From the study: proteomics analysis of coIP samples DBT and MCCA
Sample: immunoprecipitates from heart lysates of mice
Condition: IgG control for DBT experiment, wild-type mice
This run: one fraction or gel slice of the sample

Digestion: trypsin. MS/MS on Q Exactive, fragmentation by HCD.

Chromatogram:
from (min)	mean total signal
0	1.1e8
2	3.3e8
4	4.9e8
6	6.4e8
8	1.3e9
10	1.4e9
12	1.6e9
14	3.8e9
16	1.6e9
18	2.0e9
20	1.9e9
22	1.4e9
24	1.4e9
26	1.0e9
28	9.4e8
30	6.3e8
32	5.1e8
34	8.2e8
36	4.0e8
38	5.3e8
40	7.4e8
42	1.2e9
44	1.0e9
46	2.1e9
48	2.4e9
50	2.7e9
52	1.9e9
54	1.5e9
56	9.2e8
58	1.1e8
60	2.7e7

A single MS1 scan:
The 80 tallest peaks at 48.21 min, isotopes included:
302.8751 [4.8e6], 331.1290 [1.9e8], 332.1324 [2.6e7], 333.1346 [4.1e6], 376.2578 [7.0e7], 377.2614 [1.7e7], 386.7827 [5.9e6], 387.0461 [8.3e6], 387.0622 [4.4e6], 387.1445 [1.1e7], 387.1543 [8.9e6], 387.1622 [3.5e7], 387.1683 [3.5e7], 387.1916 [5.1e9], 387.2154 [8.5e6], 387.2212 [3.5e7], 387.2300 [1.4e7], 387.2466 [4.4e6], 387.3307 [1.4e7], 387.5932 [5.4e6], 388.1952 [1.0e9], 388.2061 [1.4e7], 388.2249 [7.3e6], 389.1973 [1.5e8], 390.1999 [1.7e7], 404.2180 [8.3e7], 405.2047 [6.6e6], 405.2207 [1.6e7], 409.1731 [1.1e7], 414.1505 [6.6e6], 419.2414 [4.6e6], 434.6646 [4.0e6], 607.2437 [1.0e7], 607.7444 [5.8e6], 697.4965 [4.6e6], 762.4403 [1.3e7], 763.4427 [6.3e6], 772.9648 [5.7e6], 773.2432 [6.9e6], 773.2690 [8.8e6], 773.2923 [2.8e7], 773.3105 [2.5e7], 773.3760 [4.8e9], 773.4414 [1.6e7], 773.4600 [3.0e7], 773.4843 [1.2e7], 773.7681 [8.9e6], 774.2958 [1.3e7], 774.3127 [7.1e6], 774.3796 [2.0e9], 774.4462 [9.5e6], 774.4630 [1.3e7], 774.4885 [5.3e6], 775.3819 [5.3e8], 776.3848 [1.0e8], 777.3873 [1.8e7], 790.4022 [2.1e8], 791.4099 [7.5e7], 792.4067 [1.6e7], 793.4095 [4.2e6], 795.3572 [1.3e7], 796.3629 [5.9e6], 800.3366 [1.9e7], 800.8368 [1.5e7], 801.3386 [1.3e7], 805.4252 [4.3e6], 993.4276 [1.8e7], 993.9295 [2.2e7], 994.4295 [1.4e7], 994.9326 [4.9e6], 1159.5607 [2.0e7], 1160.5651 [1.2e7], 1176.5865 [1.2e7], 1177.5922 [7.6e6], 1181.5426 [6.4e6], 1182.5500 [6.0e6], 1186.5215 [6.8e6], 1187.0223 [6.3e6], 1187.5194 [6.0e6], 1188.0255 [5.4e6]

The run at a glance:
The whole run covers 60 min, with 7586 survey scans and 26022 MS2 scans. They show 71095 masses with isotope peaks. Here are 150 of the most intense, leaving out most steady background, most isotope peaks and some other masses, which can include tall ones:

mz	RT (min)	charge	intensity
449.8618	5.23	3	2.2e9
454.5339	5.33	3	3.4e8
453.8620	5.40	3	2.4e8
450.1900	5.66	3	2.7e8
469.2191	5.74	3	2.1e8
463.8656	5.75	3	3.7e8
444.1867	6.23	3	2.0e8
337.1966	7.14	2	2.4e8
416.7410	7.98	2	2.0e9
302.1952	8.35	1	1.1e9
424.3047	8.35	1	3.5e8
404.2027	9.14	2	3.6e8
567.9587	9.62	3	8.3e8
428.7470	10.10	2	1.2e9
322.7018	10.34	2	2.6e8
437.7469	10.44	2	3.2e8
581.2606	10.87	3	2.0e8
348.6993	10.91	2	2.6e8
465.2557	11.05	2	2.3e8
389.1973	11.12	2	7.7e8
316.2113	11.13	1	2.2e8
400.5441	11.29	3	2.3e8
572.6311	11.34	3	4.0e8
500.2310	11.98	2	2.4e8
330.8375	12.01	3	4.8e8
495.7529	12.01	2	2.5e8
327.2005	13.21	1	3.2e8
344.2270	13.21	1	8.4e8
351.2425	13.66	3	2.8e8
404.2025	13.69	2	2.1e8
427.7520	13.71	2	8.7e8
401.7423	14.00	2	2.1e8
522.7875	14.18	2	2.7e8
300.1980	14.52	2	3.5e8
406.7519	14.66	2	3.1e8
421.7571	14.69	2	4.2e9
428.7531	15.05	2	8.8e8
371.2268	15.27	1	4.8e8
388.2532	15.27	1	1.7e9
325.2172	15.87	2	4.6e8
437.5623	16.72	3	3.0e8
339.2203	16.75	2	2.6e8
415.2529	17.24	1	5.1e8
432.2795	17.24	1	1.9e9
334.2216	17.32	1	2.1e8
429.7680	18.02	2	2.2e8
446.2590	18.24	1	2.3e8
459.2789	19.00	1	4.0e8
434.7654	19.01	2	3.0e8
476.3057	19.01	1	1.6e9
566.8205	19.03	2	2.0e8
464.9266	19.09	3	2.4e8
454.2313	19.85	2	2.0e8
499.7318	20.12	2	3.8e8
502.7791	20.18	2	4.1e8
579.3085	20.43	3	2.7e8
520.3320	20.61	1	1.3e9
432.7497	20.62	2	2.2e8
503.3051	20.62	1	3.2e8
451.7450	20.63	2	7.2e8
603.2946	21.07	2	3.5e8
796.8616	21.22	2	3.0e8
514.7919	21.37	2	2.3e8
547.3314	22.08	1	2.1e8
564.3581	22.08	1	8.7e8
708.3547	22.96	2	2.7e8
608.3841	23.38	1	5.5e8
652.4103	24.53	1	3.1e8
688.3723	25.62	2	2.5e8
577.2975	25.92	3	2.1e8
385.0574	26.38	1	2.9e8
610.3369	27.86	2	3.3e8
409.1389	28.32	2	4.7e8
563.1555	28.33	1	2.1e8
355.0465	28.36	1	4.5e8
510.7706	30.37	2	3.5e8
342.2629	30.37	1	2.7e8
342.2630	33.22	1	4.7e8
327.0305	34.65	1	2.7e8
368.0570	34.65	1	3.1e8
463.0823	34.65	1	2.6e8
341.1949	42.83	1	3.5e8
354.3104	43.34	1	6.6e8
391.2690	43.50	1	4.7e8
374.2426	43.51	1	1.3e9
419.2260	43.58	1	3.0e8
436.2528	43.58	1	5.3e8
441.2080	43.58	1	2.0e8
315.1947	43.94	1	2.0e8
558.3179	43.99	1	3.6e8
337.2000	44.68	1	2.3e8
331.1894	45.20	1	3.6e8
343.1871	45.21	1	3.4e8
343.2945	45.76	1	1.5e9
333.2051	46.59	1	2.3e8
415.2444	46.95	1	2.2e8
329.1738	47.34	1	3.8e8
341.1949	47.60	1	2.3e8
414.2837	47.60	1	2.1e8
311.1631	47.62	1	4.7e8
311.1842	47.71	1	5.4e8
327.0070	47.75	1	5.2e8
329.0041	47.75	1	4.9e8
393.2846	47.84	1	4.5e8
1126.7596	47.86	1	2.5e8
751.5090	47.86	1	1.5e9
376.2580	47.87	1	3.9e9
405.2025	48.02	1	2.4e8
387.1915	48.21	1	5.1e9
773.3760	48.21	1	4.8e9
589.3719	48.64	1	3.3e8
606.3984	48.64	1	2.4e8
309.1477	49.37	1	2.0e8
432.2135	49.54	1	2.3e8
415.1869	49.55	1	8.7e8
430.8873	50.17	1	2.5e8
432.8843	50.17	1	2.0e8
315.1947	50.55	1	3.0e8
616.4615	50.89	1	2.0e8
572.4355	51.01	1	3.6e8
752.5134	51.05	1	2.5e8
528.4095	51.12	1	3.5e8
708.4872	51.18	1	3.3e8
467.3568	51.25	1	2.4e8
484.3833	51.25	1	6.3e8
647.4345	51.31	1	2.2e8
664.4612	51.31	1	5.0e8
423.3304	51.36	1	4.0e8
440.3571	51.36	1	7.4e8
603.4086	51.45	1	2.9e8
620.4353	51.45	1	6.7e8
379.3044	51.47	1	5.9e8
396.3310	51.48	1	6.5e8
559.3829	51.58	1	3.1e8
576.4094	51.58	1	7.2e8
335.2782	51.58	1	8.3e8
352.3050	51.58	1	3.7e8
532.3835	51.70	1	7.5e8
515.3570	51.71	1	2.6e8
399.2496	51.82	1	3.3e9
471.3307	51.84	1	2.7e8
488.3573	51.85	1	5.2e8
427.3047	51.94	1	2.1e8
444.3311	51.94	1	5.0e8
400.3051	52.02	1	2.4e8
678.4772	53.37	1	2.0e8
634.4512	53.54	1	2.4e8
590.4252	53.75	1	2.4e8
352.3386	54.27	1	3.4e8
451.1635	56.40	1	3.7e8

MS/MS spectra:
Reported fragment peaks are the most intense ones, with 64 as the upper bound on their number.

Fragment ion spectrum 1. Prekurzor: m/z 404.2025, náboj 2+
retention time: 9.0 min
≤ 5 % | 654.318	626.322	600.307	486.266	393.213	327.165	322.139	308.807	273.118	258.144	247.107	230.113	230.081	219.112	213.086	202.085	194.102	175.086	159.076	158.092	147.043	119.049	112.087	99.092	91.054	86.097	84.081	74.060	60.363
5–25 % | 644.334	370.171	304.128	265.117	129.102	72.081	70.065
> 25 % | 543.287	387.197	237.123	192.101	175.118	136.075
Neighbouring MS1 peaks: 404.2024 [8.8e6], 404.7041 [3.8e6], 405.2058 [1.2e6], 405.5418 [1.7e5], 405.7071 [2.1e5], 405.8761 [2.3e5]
Proposed sequence: YTGVPDR - 0.99
Protein: Ig kappa chain V-V region MOPC 21 (P01634) (or a close relative)
Annotated peaks: 175.118: y1; 387.197: y3; 486.266: y4; 543.287: y5; 644.334: y6; 265.117: b2; 322.139: b3; 158.092: y1-NH3; 273.118: y2-NH3; 370.171: y3-NH3; 626.322: y6-H2O; 247.107: b2-H2O; 304.128: b3-H2O; 237.123: a2; 159.076: internal TG; 213.086: internal PD; 258.144: internal TGV; 70.065: Imm-P; 72.081: Imm-V; 74.060: Imm-T; 112.087: Imm-R-NH3; 136.075: Imm-Y

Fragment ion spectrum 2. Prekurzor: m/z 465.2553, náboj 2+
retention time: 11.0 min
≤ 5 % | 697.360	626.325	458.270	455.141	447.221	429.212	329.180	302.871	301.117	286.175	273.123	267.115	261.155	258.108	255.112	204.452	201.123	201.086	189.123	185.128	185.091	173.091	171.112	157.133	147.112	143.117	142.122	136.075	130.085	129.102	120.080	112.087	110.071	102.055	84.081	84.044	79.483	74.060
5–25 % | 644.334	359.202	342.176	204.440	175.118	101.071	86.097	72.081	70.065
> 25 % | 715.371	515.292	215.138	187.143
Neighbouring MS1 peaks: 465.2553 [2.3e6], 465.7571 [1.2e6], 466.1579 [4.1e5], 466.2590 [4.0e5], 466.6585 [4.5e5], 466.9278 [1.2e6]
Proposed sequence: TLAEGVPSR - 0.99
Protein: Immunoglobulin kappa variable 12-44 (Igkv12-44, A0A140T8M2)
Annotated peaks: 175.118: y1; 359.202: y3; 458.270: y4; 515.292: y5; 644.334: y6; 715.371: y7; 215.138: b2; 286.175: b3; 342.176: y3-NH3; 626.325: y6-H2O; 697.360: y7-H2O; 74.060: a1; 187.143: a2; 157.133: internal LA-CO; 173.091: internal AE-CO; 185.091: internal PS; 185.128: internal LA; 201.086: internal AE; 258.108: internal AEG; 70.065: Imm-P; 72.081: Imm-V; 84.044: Imm-E-H2O; 86.097: Imm-L/I; 102.055: Imm-E; 112.087: Imm-R-NH3

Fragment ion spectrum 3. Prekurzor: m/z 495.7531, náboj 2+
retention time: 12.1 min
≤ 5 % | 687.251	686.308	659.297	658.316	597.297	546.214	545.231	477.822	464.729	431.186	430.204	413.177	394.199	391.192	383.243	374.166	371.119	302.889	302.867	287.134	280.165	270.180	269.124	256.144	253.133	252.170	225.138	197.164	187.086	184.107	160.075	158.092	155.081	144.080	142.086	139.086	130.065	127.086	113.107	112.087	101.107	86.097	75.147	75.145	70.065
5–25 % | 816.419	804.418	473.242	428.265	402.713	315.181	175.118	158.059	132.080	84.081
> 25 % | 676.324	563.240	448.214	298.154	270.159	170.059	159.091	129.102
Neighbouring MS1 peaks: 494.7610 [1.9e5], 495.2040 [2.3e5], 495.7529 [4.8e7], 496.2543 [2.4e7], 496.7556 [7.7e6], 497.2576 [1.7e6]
Proposed sequence: WKIDGSER - 0.99
Protein: Igk protein (Igk, Q58EU8)
Annotated peaks: 175.118: y1; 391.192: y3; 448.214: y4; 563.240: y5; 676.324: y6; 804.418: y7; 402.713: y7²⁺; 315.181: b2; 428.265: b3; 158.092: y1-NH3; 287.134: y2-NH3; 374.166: y3-NH3; 430.204: y4-H2O; 431.186: y4-NH3; 545.231: y5-H2O; 546.214: y5-NH3; 658.316: y6-H2O; 659.297: y6-NH3; 394.199: y7-NH3²⁺; 298.154: b2-NH3; 84.081: Imm-K-NH3; 86.097: Imm-L/I; 101.107: Imm-K; 112.087: Imm-R-NH3; 159.091: Imm-W

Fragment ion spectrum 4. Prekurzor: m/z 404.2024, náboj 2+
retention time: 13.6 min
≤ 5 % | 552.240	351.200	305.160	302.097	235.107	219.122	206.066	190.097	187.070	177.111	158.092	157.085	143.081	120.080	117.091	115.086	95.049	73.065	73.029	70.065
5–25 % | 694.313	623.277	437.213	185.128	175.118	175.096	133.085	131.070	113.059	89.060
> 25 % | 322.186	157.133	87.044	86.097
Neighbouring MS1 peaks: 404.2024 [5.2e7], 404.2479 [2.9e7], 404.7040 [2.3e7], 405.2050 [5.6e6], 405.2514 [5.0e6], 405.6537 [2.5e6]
Proposed sequence: LAADDFR - 0.99
Protein: Keratin, type I cytoskeletal 10 (KRT10, P13645, Homo sapiens) (or a close relative), a common contaminant
Annotated peaks: 175.118: y1; 322.186: y2; 437.213: y3; 552.240: y4; 623.277: y5; 694.313: y6; 185.128: b2; 158.092: y1-NH3; 305.160: y2-NH3; 157.133: a2; 115.086: internal AA-CO; 143.081: internal AA; 187.070: internal AD; 302.097: internal ADD; 86.097: Imm-L/I; 120.080: Imm-F

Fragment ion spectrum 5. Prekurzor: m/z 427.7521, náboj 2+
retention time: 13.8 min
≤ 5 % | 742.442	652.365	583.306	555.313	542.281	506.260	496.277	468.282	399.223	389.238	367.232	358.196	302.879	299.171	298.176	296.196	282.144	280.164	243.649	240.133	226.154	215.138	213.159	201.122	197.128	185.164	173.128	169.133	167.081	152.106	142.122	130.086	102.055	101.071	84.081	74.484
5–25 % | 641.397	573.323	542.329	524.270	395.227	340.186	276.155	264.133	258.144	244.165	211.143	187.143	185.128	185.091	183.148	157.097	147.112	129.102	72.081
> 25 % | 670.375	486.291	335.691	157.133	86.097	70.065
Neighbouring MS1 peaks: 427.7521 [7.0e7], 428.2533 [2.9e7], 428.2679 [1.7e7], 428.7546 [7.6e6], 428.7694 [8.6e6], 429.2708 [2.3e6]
Proposed sequence: ALPSPIEK - 0.99
Protein: Ig-like domain-containing protein (Q9D8L4)
Annotated peaks: 147.112: y1; 276.155: y2; 389.238: y3; 486.291: y4; 243.649: y4²⁺; 573.323: y5; 670.375: y6; 335.691: y6²⁺; 185.128: b2; 129.102: y1-H2O; 130.086: y1-NH3; 258.144: y2-H2O; 468.282: y4-H2O; 555.313: y5-H2O; 652.365: y6-H2O; 157.133: a2; 157.097: internal PS-CO; 167.081: internal PS-H2O; 183.148: internal LP-CO; 185.091: internal PS; 211.143: internal LP; 264.133: internal PSP-H2O; 280.164: internal LPS-H2O; 282.144: internal PSP; 298.176: internal LPS; 340.186: internal PIE; 395.227: internal LPSP; 524.270: internal PSPIE; 70.065: Imm-P; 84.081: Imm-K-NH3; 86.097: Imm-L/I; 102.055: Imm-E

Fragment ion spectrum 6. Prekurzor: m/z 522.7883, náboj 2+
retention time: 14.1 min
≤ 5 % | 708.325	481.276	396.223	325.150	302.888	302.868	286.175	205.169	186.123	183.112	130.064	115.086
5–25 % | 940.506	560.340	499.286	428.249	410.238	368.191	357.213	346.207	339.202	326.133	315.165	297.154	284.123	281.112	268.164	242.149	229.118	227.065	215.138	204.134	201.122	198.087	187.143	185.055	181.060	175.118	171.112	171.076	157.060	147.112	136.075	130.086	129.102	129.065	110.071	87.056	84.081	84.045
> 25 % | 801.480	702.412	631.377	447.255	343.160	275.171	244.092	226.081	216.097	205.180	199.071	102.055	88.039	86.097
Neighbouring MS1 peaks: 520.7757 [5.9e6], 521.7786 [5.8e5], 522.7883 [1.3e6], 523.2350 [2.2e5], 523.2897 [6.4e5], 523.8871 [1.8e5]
Proposed sequence: NEVAALTAAGK - 0.99
Protein: ATP synthase F(1) complex subunit gamma, mitochondrial (Atp5f1c, Q91VR2)
Annotated peaks: 147.112: y1; 204.134: y2; 275.171: y3; 346.207: y4; 447.255: y5; 560.340: y6; 631.377: y7; 702.412: y8; 801.480: y9; 244.092: b2; 343.160: b3; 129.102: y1-H2O; 130.086: y1-NH3; 186.123: y2-H2O; 226.081: b2-H2O; 227.065: b2-NH3; 325.150: b3-H2O; 326.133: b3-NH3; 87.056: a1; 216.097: a2; 315.165: a3; 129.065: internal AG; 171.112: internal VA; 187.143: internal LT-CO; 201.122: internal EV-CO; 215.138: internal LT; 229.118: internal EV; 242.149: internal VAA; 268.164: internal ALT-H2O; 286.175: internal ALT; 357.213: internal AALT; 84.045: Imm-E-H2O; 84.081: Imm-K-NH3; 86.097: Imm-L/I; 102.055: Imm-E

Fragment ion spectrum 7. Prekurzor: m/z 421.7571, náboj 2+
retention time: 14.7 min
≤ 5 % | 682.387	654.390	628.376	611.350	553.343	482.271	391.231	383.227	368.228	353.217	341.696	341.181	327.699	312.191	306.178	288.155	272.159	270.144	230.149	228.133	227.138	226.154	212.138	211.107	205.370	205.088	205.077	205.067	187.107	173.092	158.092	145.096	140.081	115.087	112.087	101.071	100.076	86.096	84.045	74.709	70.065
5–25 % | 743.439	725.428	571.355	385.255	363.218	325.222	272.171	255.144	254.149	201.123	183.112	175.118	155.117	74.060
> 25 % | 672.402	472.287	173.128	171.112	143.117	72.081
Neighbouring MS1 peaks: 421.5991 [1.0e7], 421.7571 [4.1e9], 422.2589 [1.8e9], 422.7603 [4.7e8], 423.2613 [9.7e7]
Proposed sequence: VATVSLPR - 0.99
Protein: Trypsin (P00761, Sus scrofa), a common contaminant
Annotated peaks: 175.118: y1; 272.171: y2; 385.255: y3; 472.287: y4; 672.402: y6; 743.439: y7; 171.112: b2; 272.159: b3; 158.092: y1-NH3; 255.144: y2-NH3; 368.228: y3-NH3; 228.133: y4-NH3²⁺; 654.390: y6-H2O; 327.699: y6-H2O²⁺; 725.428: y7-H2O; 363.218: y7-H2O²⁺; 254.149: b3-H2O; 353.217: b4-H2O; 143.117: a2; 145.096: internal AT-CO; 173.092: internal AT; 173.128: internal TV-CO; 183.112: internal TV-H2O; 187.107: internal VS; 201.123: internal TV; 270.144: internal TVS-H2O; 288.155: internal TVS; 70.065: Imm-P; 72.081: Imm-V; 74.060: Imm-T; 86.096: Imm-L/I; 112.087: Imm-R-NH3

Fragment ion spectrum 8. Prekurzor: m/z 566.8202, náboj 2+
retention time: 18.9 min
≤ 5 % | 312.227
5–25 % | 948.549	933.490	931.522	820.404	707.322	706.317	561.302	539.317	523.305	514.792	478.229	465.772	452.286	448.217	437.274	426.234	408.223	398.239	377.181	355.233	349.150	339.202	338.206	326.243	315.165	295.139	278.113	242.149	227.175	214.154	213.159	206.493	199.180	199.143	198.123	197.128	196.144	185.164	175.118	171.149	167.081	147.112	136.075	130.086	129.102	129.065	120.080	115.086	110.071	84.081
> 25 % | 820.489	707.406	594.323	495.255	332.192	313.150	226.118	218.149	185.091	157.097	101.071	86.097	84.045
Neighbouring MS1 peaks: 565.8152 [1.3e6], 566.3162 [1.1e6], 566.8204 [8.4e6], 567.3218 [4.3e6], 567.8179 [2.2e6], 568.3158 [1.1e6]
Proposed sequence: SPQLLVYNAK - 0.99
Protein: Igk protein (Igk, I6L978)
Annotated peaks: 147.112: y1; 218.149: y2; 332.192: y3; 495.255: y4; 594.323: y5; 707.406: y6; 820.489: y7; 948.549: y8; 523.305: y9²⁺; 185.091: b2; 313.150: b3; 426.234: b4; 539.317: b5; 129.102: y1-H2O; 130.086: y1-NH3; 315.165: y3-NH3; 478.229: y4-NH3; 931.522: y8-NH3; 514.792: y9-NH3²⁺; 167.081: b2-H2O; 295.139: b3-H2O; 408.223: b4-H2O; 157.097: a2; 398.239: a4; 185.164: internal LV-CO; 198.123: internal PQ-CO; 199.180: internal LL-CO; 213.159: internal LV; 214.154: internal QL-CO; 226.118: internal PQ; 227.175: internal LL; 242.149: internal QL; 278.113: internal YN; 326.243: internal LLV; 339.202: internal PQL; 349.150: internal YNA; 355.233: internal QLL; 377.181: internal VYN; 448.217: internal VYNA; 452.286: internal PQLL; 84.045: Imm-Q-NH3; 84.081: Imm-K-NH3; 86.097: Imm-L/I; 101.071: Imm-Q; 136.075: Imm-Y

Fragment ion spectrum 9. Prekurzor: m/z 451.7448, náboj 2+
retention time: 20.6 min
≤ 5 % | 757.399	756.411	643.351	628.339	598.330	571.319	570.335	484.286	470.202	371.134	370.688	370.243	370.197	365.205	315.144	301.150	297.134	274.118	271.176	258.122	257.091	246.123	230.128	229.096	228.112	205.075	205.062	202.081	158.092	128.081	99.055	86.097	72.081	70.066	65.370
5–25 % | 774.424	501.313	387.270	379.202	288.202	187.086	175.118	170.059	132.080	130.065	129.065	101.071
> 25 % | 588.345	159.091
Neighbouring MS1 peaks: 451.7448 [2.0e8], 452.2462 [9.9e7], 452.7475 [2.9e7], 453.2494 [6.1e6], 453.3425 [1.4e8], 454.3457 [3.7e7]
Proposed sequence: GAWSNVLR - 0.99
Protein: ADP/ATP translocase 1 (Slc25a4, P48962) (or a close relative)
Annotated peaks: 175.118: y1; 288.202: y2; 387.270: y3; 501.313: y4; 588.345: y5; 774.424: y6; 129.065: b2; 315.144: b3; 158.092: y1-NH3; 271.176: y2-NH3; 370.243: y3-NH3; 484.286: y4-NH3; 570.335: y5-H2O; 571.319: y5-NH3; 756.411: y6-H2O; 757.399: y6-NH3; 379.202: y6-NH3²⁺; 297.134: b3-H2O; 101.071: a2; 202.081: internal SN; 230.128: internal AW-CO; 246.123: internal WS-CO; 258.122: internal AW; 274.118: internal WS; 301.150: internal SNV; 72.081: Imm-V; 86.097: Imm-L/I; 159.091: Imm-W

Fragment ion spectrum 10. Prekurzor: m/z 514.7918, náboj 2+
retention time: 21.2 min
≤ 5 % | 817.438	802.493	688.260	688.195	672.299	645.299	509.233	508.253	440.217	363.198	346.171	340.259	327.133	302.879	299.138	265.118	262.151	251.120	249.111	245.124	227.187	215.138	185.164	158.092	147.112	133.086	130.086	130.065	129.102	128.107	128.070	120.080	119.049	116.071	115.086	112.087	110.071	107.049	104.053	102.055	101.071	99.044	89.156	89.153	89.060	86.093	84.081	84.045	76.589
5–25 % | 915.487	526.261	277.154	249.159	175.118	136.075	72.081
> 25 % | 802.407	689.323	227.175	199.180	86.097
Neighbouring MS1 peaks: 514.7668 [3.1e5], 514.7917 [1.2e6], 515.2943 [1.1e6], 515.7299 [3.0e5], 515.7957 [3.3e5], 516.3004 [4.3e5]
Proposed sequence: LLIYYTSR - 0.99
Protein: Ig kappa chain V-V region HP R16.7 (P01644)
Annotated peaks: 175.118: y1; 262.151: y2; 363.198: y3; 526.261: y4; 689.323: y5; 802.407: y6; 915.487: y7; 227.175: b2; 340.259: b3; 158.092: y1-NH3; 245.124: y2-NH3; 346.171: y3-NH3; 508.253: y4-H2O; 509.233: y4-NH3; 672.299: y5-NH3; 199.180: a2; 249.159: internal IY-CO; 265.118: internal YT; 277.154: internal IY; 299.138: internal YY-CO; 327.133: internal YY; 440.217: internal IYY; 86.097: Imm-L/I; 112.087: Imm-R-NH3; 136.075: Imm-Y

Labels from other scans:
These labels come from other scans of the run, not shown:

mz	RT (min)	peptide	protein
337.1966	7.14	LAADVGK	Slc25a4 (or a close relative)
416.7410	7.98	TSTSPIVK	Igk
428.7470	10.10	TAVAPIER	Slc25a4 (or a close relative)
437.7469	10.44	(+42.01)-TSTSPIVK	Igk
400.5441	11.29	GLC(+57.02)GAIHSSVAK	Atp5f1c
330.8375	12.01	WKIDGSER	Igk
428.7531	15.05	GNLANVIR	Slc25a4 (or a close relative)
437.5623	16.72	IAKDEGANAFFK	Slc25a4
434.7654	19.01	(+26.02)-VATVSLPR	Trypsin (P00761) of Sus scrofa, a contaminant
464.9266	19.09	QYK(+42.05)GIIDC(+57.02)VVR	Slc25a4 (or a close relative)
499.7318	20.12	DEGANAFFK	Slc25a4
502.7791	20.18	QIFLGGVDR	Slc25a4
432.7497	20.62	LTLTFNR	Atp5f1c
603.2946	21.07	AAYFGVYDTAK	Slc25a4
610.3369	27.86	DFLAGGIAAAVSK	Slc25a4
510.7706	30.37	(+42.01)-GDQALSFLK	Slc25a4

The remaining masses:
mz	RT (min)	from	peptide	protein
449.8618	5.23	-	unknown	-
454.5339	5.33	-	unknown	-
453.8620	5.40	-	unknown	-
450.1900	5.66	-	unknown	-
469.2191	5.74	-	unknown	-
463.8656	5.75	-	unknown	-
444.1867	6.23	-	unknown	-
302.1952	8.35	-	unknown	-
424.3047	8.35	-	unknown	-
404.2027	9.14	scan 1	YTGVPDR	Ig kappa chain V-V region MOPC 21 (P01634) (or a close relative)
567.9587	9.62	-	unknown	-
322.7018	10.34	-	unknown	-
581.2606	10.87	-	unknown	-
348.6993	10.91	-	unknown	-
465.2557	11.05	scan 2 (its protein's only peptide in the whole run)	TLAEGVPSR	Igkv12-44 (rests on one peptide)
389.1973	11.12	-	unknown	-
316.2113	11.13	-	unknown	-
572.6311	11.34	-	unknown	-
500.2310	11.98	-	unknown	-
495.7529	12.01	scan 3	WKIDGSER	Igk
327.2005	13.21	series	probably an ethoxylated polymer, in a series 44.026 Da apart in neutral mass	-
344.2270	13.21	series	probably an ethoxylated polymer, in a series 44.026 Da apart in neutral mass	-
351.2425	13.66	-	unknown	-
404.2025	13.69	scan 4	LAADDFR	KRT10 of Homo sapiens (or a close relative), a contaminant
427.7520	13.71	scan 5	ALPSPIEK	Ig-like domain-containing protein (Q9D8L4)
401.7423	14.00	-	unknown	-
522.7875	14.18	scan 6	NEVAALTAAGK	Atp5f1c
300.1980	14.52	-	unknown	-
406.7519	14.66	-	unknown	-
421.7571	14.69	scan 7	VATVSLPR	Trypsin (P00761) of Sus scrofa, a contaminant
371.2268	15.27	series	probably an ethoxylated polymer, in a series 44.026 Da apart in neutral mass	-
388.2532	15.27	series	probably an ethoxylated polymer, in a series 44.026 Da apart in neutral mass	-
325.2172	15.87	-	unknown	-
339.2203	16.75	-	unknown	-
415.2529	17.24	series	probably an ethoxylated polymer, in a series 44.026 Da apart in neutral mass	-
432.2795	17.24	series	probably an ethoxylated polymer, in a series 44.026 Da apart in neutral mass	-
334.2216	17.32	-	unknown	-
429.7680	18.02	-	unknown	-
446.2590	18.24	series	probably an ethoxylated polymer, in a series 44.026 Da apart in neutral mass	-
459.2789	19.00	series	probably an ethoxylated polymer, in a series 44.026 Da apart in neutral mass	-
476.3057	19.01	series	probably an ethoxylated polymer, in a series 44.026 Da apart in neutral mass	-
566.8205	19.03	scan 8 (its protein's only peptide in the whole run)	SPQLLVYNAK	Igk (rests on one peptide)
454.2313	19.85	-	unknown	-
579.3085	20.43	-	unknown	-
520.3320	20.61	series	probably an ethoxylated polymer, in a series 44.026 Da apart in neutral mass	-
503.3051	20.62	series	probably an ethoxylated polymer, in a series 44.026 Da apart in neutral mass	-
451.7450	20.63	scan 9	GAWSNVLR	Slc25a4 (or a close relative)
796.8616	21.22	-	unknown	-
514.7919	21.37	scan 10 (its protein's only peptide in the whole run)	LLIYYTSR	Ig kappa chain V-V region HP R16.7 (P01644) (rests on one peptide)
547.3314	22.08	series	probably an ethoxylated polymer, in a series 44.026 Da apart in neutral mass	-
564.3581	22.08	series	probably an ethoxylated polymer, in a series 44.026 Da apart in neutral mass	-
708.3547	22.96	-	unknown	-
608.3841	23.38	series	probably an ethoxylated polymer, in a series 44.026 Da apart in neutral mass	-
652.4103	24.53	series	probably an ethoxylated polymer, in a series 44.026 Da apart in neutral mass	-
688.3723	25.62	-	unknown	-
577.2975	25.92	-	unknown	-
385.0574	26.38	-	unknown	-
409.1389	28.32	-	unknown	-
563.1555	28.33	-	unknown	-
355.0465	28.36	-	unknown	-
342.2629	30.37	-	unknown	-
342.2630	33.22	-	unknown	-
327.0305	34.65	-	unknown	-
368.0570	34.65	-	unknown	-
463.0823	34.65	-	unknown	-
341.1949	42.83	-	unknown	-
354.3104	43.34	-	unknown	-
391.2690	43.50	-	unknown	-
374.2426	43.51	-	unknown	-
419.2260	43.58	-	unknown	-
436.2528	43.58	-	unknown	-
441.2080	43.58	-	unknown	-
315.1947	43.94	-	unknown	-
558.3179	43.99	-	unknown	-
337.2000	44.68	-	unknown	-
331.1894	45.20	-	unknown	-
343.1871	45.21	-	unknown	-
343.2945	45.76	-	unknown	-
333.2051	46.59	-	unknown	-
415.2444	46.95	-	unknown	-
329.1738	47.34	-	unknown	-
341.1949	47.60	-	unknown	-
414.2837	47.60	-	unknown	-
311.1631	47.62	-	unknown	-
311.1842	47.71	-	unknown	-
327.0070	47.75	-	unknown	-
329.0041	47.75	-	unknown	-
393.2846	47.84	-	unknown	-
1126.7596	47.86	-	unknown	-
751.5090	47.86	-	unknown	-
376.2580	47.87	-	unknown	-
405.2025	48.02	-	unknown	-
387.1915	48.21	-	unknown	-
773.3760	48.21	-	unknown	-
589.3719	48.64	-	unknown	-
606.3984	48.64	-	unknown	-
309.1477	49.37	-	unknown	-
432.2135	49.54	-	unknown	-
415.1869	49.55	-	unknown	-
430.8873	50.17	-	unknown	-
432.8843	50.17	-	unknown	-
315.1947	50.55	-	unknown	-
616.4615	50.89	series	probably an ethoxylated polymer, in a series 44.026 Da apart in neutral mass	-
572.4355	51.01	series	probably an ethoxylated polymer, in a series 44.026 Da apart in neutral mass	-
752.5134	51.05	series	probably an ethoxylated polymer, in a series 44.026 Da apart in neutral mass	-
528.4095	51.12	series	probably an ethoxylated polymer, in a series 44.026 Da apart in neutral mass	-
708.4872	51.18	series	probably an ethoxylated polymer, in a series 44.026 Da apart in neutral mass	-
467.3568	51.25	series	probably an ethoxylated polymer, in a series 44.026 Da apart in neutral mass	-
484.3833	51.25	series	probably an ethoxylated polymer, in a series 44.026 Da apart in neutral mass	-
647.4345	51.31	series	probably an ethoxylated polymer, in a series 44.026 Da apart in neutral mass	-
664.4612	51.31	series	probably an ethoxylated polymer, in a series 44.026 Da apart in neutral mass	-
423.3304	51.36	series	probably an ethoxylated polymer, in a series 44.026 Da apart in neutral mass	-
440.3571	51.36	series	probably an ethoxylated polymer, in a series 44.026 Da apart in neutral mass	-
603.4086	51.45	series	probably an ethoxylated polymer, in a series 44.026 Da apart in neutral mass	-
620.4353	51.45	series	probably an ethoxylated polymer, in a series 44.026 Da apart in neutral mass	-
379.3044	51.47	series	probably an ethoxylated polymer, in a series 44.026 Da apart in neutral mass	-
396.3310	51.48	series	probably an ethoxylated polymer, in a series 44.026 Da apart in neutral mass	-
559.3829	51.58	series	probably an ethoxylated polymer, in a series 44.026 Da apart in neutral mass	-
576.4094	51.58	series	probably an ethoxylated polymer, in a series 44.026 Da apart in neutral mass	-
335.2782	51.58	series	probably an ethoxylated polymer, in a series 44.026 Da apart in neutral mass	-
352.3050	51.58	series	probably an ethoxylated polymer, in a series 44.026 Da apart in neutral mass	-
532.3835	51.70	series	probably an ethoxylated polymer, in a series 44.026 Da apart in neutral mass	-
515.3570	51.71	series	probably an ethoxylated polymer, in a series 44.026 Da apart in neutral mass	-
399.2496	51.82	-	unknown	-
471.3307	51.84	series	probably an ethoxylated polymer, in a series 44.026 Da apart in neutral mass	-
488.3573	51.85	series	probably an ethoxylated polymer, in a series 44.026 Da apart in neutral mass	-
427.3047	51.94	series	probably an ethoxylated polymer, in a series 44.026 Da apart in neutral mass	-
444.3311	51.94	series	probably an ethoxylated polymer, in a series 44.026 Da apart in neutral mass	-
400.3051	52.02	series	probably an ethoxylated polymer, in a series 44.026 Da apart in neutral mass	-
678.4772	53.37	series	probably an ethoxylated polymer, in a series 44.026 Da apart in neutral mass	-
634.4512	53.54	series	probably an ethoxylated polymer, in a series 44.026 Da apart in neutral mass	-
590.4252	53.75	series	probably an ethoxylated polymer, in a series 44.026 Da apart in neutral mass	-
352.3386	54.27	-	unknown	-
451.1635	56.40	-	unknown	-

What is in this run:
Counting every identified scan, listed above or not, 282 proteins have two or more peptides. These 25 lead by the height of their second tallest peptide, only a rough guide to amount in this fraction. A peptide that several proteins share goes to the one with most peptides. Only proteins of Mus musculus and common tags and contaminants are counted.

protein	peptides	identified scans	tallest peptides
ADP/ATP translocase 1 (Slc25a4, P48962)	33	148	1.2e9 9.7e8 8.8e8
Igk protein (Igk, Q58EU8)	62	205	2.0e9 6.9e8 4.8e8
ATP synthase F(1) complex subunit gamma, mitochondrial (Atp5f1c, Q91VR2)	19	72	2.7e8 2.3e8 2.2e8
Immunoglobulin heavy constant gamma 2A (Ighg2a, P01865) (or a close relative)	17	44	3.4e8 1.6e8 1.5e7
Keratin, type II cytoskeletal 1 (KRT1, P04264, Homo sapiens), a common contaminant	54	110	1.6e8 1.1e8 6.0e7
Albumin (ALB, P02769, Bos taurus), a common contaminant	44	85	1.1e8 1.1e8 9.9e7
Anti-HIV fusion peptide monocolonal anitbody light chain vFP5.01 (A0A2S0DFH5)	5	15	1.4e8 1.1e8 5.4e7
Ig-like domain-containing protein (Q9D8L4)	20	58	8.7e8 9.5e7 7.5e7
Keratin, type I cytoskeletal 10 (KRT10, P13645, Homo sapiens), a common contaminant	34	74	2.1e8 7.6e7 7.2e7
Immunoglobulin G-binding protein G (spg, P06654, Streptococcus sp.), a common contaminant	11	28	1.5e8 7.6e7 3.0e7
Immunoglobulin kappa variable 6-15 (Igkv6-15, A0A140T8M5)	2	3	1.1e8 6.1e7
ATP synthase peripheral stalk subunit b, mitochondrial (Atp5pb, Q9CQQ7)	15	38	1.8e8 6.0e7 5.0e7
Enoyl-CoA delta isomerase 1, mitochondrial (Eci1, P42125)	11	36	8.2e7 5.9e7 4.1e7
Cytochrome b-c1 complex subunit Rieske, mitochondrial (Uqcrfs1, Q9CR68)	11	29	6.8e7 5.6e7 5.2e7
Keratin, type I cytoskeletal 9 (KRT9, P35527, Homo sapiens), a common contaminant	29	56	5.5e7 5.4e7 4.5e7
Ig kappa chain V-II region 17S29.1 (P03976)	4	11	5.3e7 5.3e7 7.1e6
Ighg protein (Ighg, Q91Z05)	15	26	1.5e8 5.2e7 2.5e7
Solute carrier family 25 member 3 (Slc25a3, Q8VEM8)	15	41	8.3e7 5.1e7 3.7e7
ADP/ATP translocase 2 (Slc25a5, P51881)	10	18	5.9e7 4.7e7 3.0e7
Trypsin (P00761, Sus scrofa), a common contaminant	7	49	4.2e9 3.9e7 4.6e6
Immunoglobulin kappa variable 1-132 (Igkv1-132, A0A0B4J1H9)	3	5	4.7e7 3.7e7 5.1e6
Mitochondrial carnitine/acylcarnitine carrier protein (Slc25a20, Q9Z2Z6)	14	20	3.6e7 3.6e7 2.9e7
Igh protein (Igh, Q6PJA7)	9	13	5.0e7 3.4e7 1.9e7
ScFv B8E5 protein (scFv B8E5, Q6KB05)	3	5	4.8e7 3.4e7 3.8e6
Ig kappa chain V-V region MOPC 21 (P01634)	7	14	3.6e8 3.2e7 2.7e7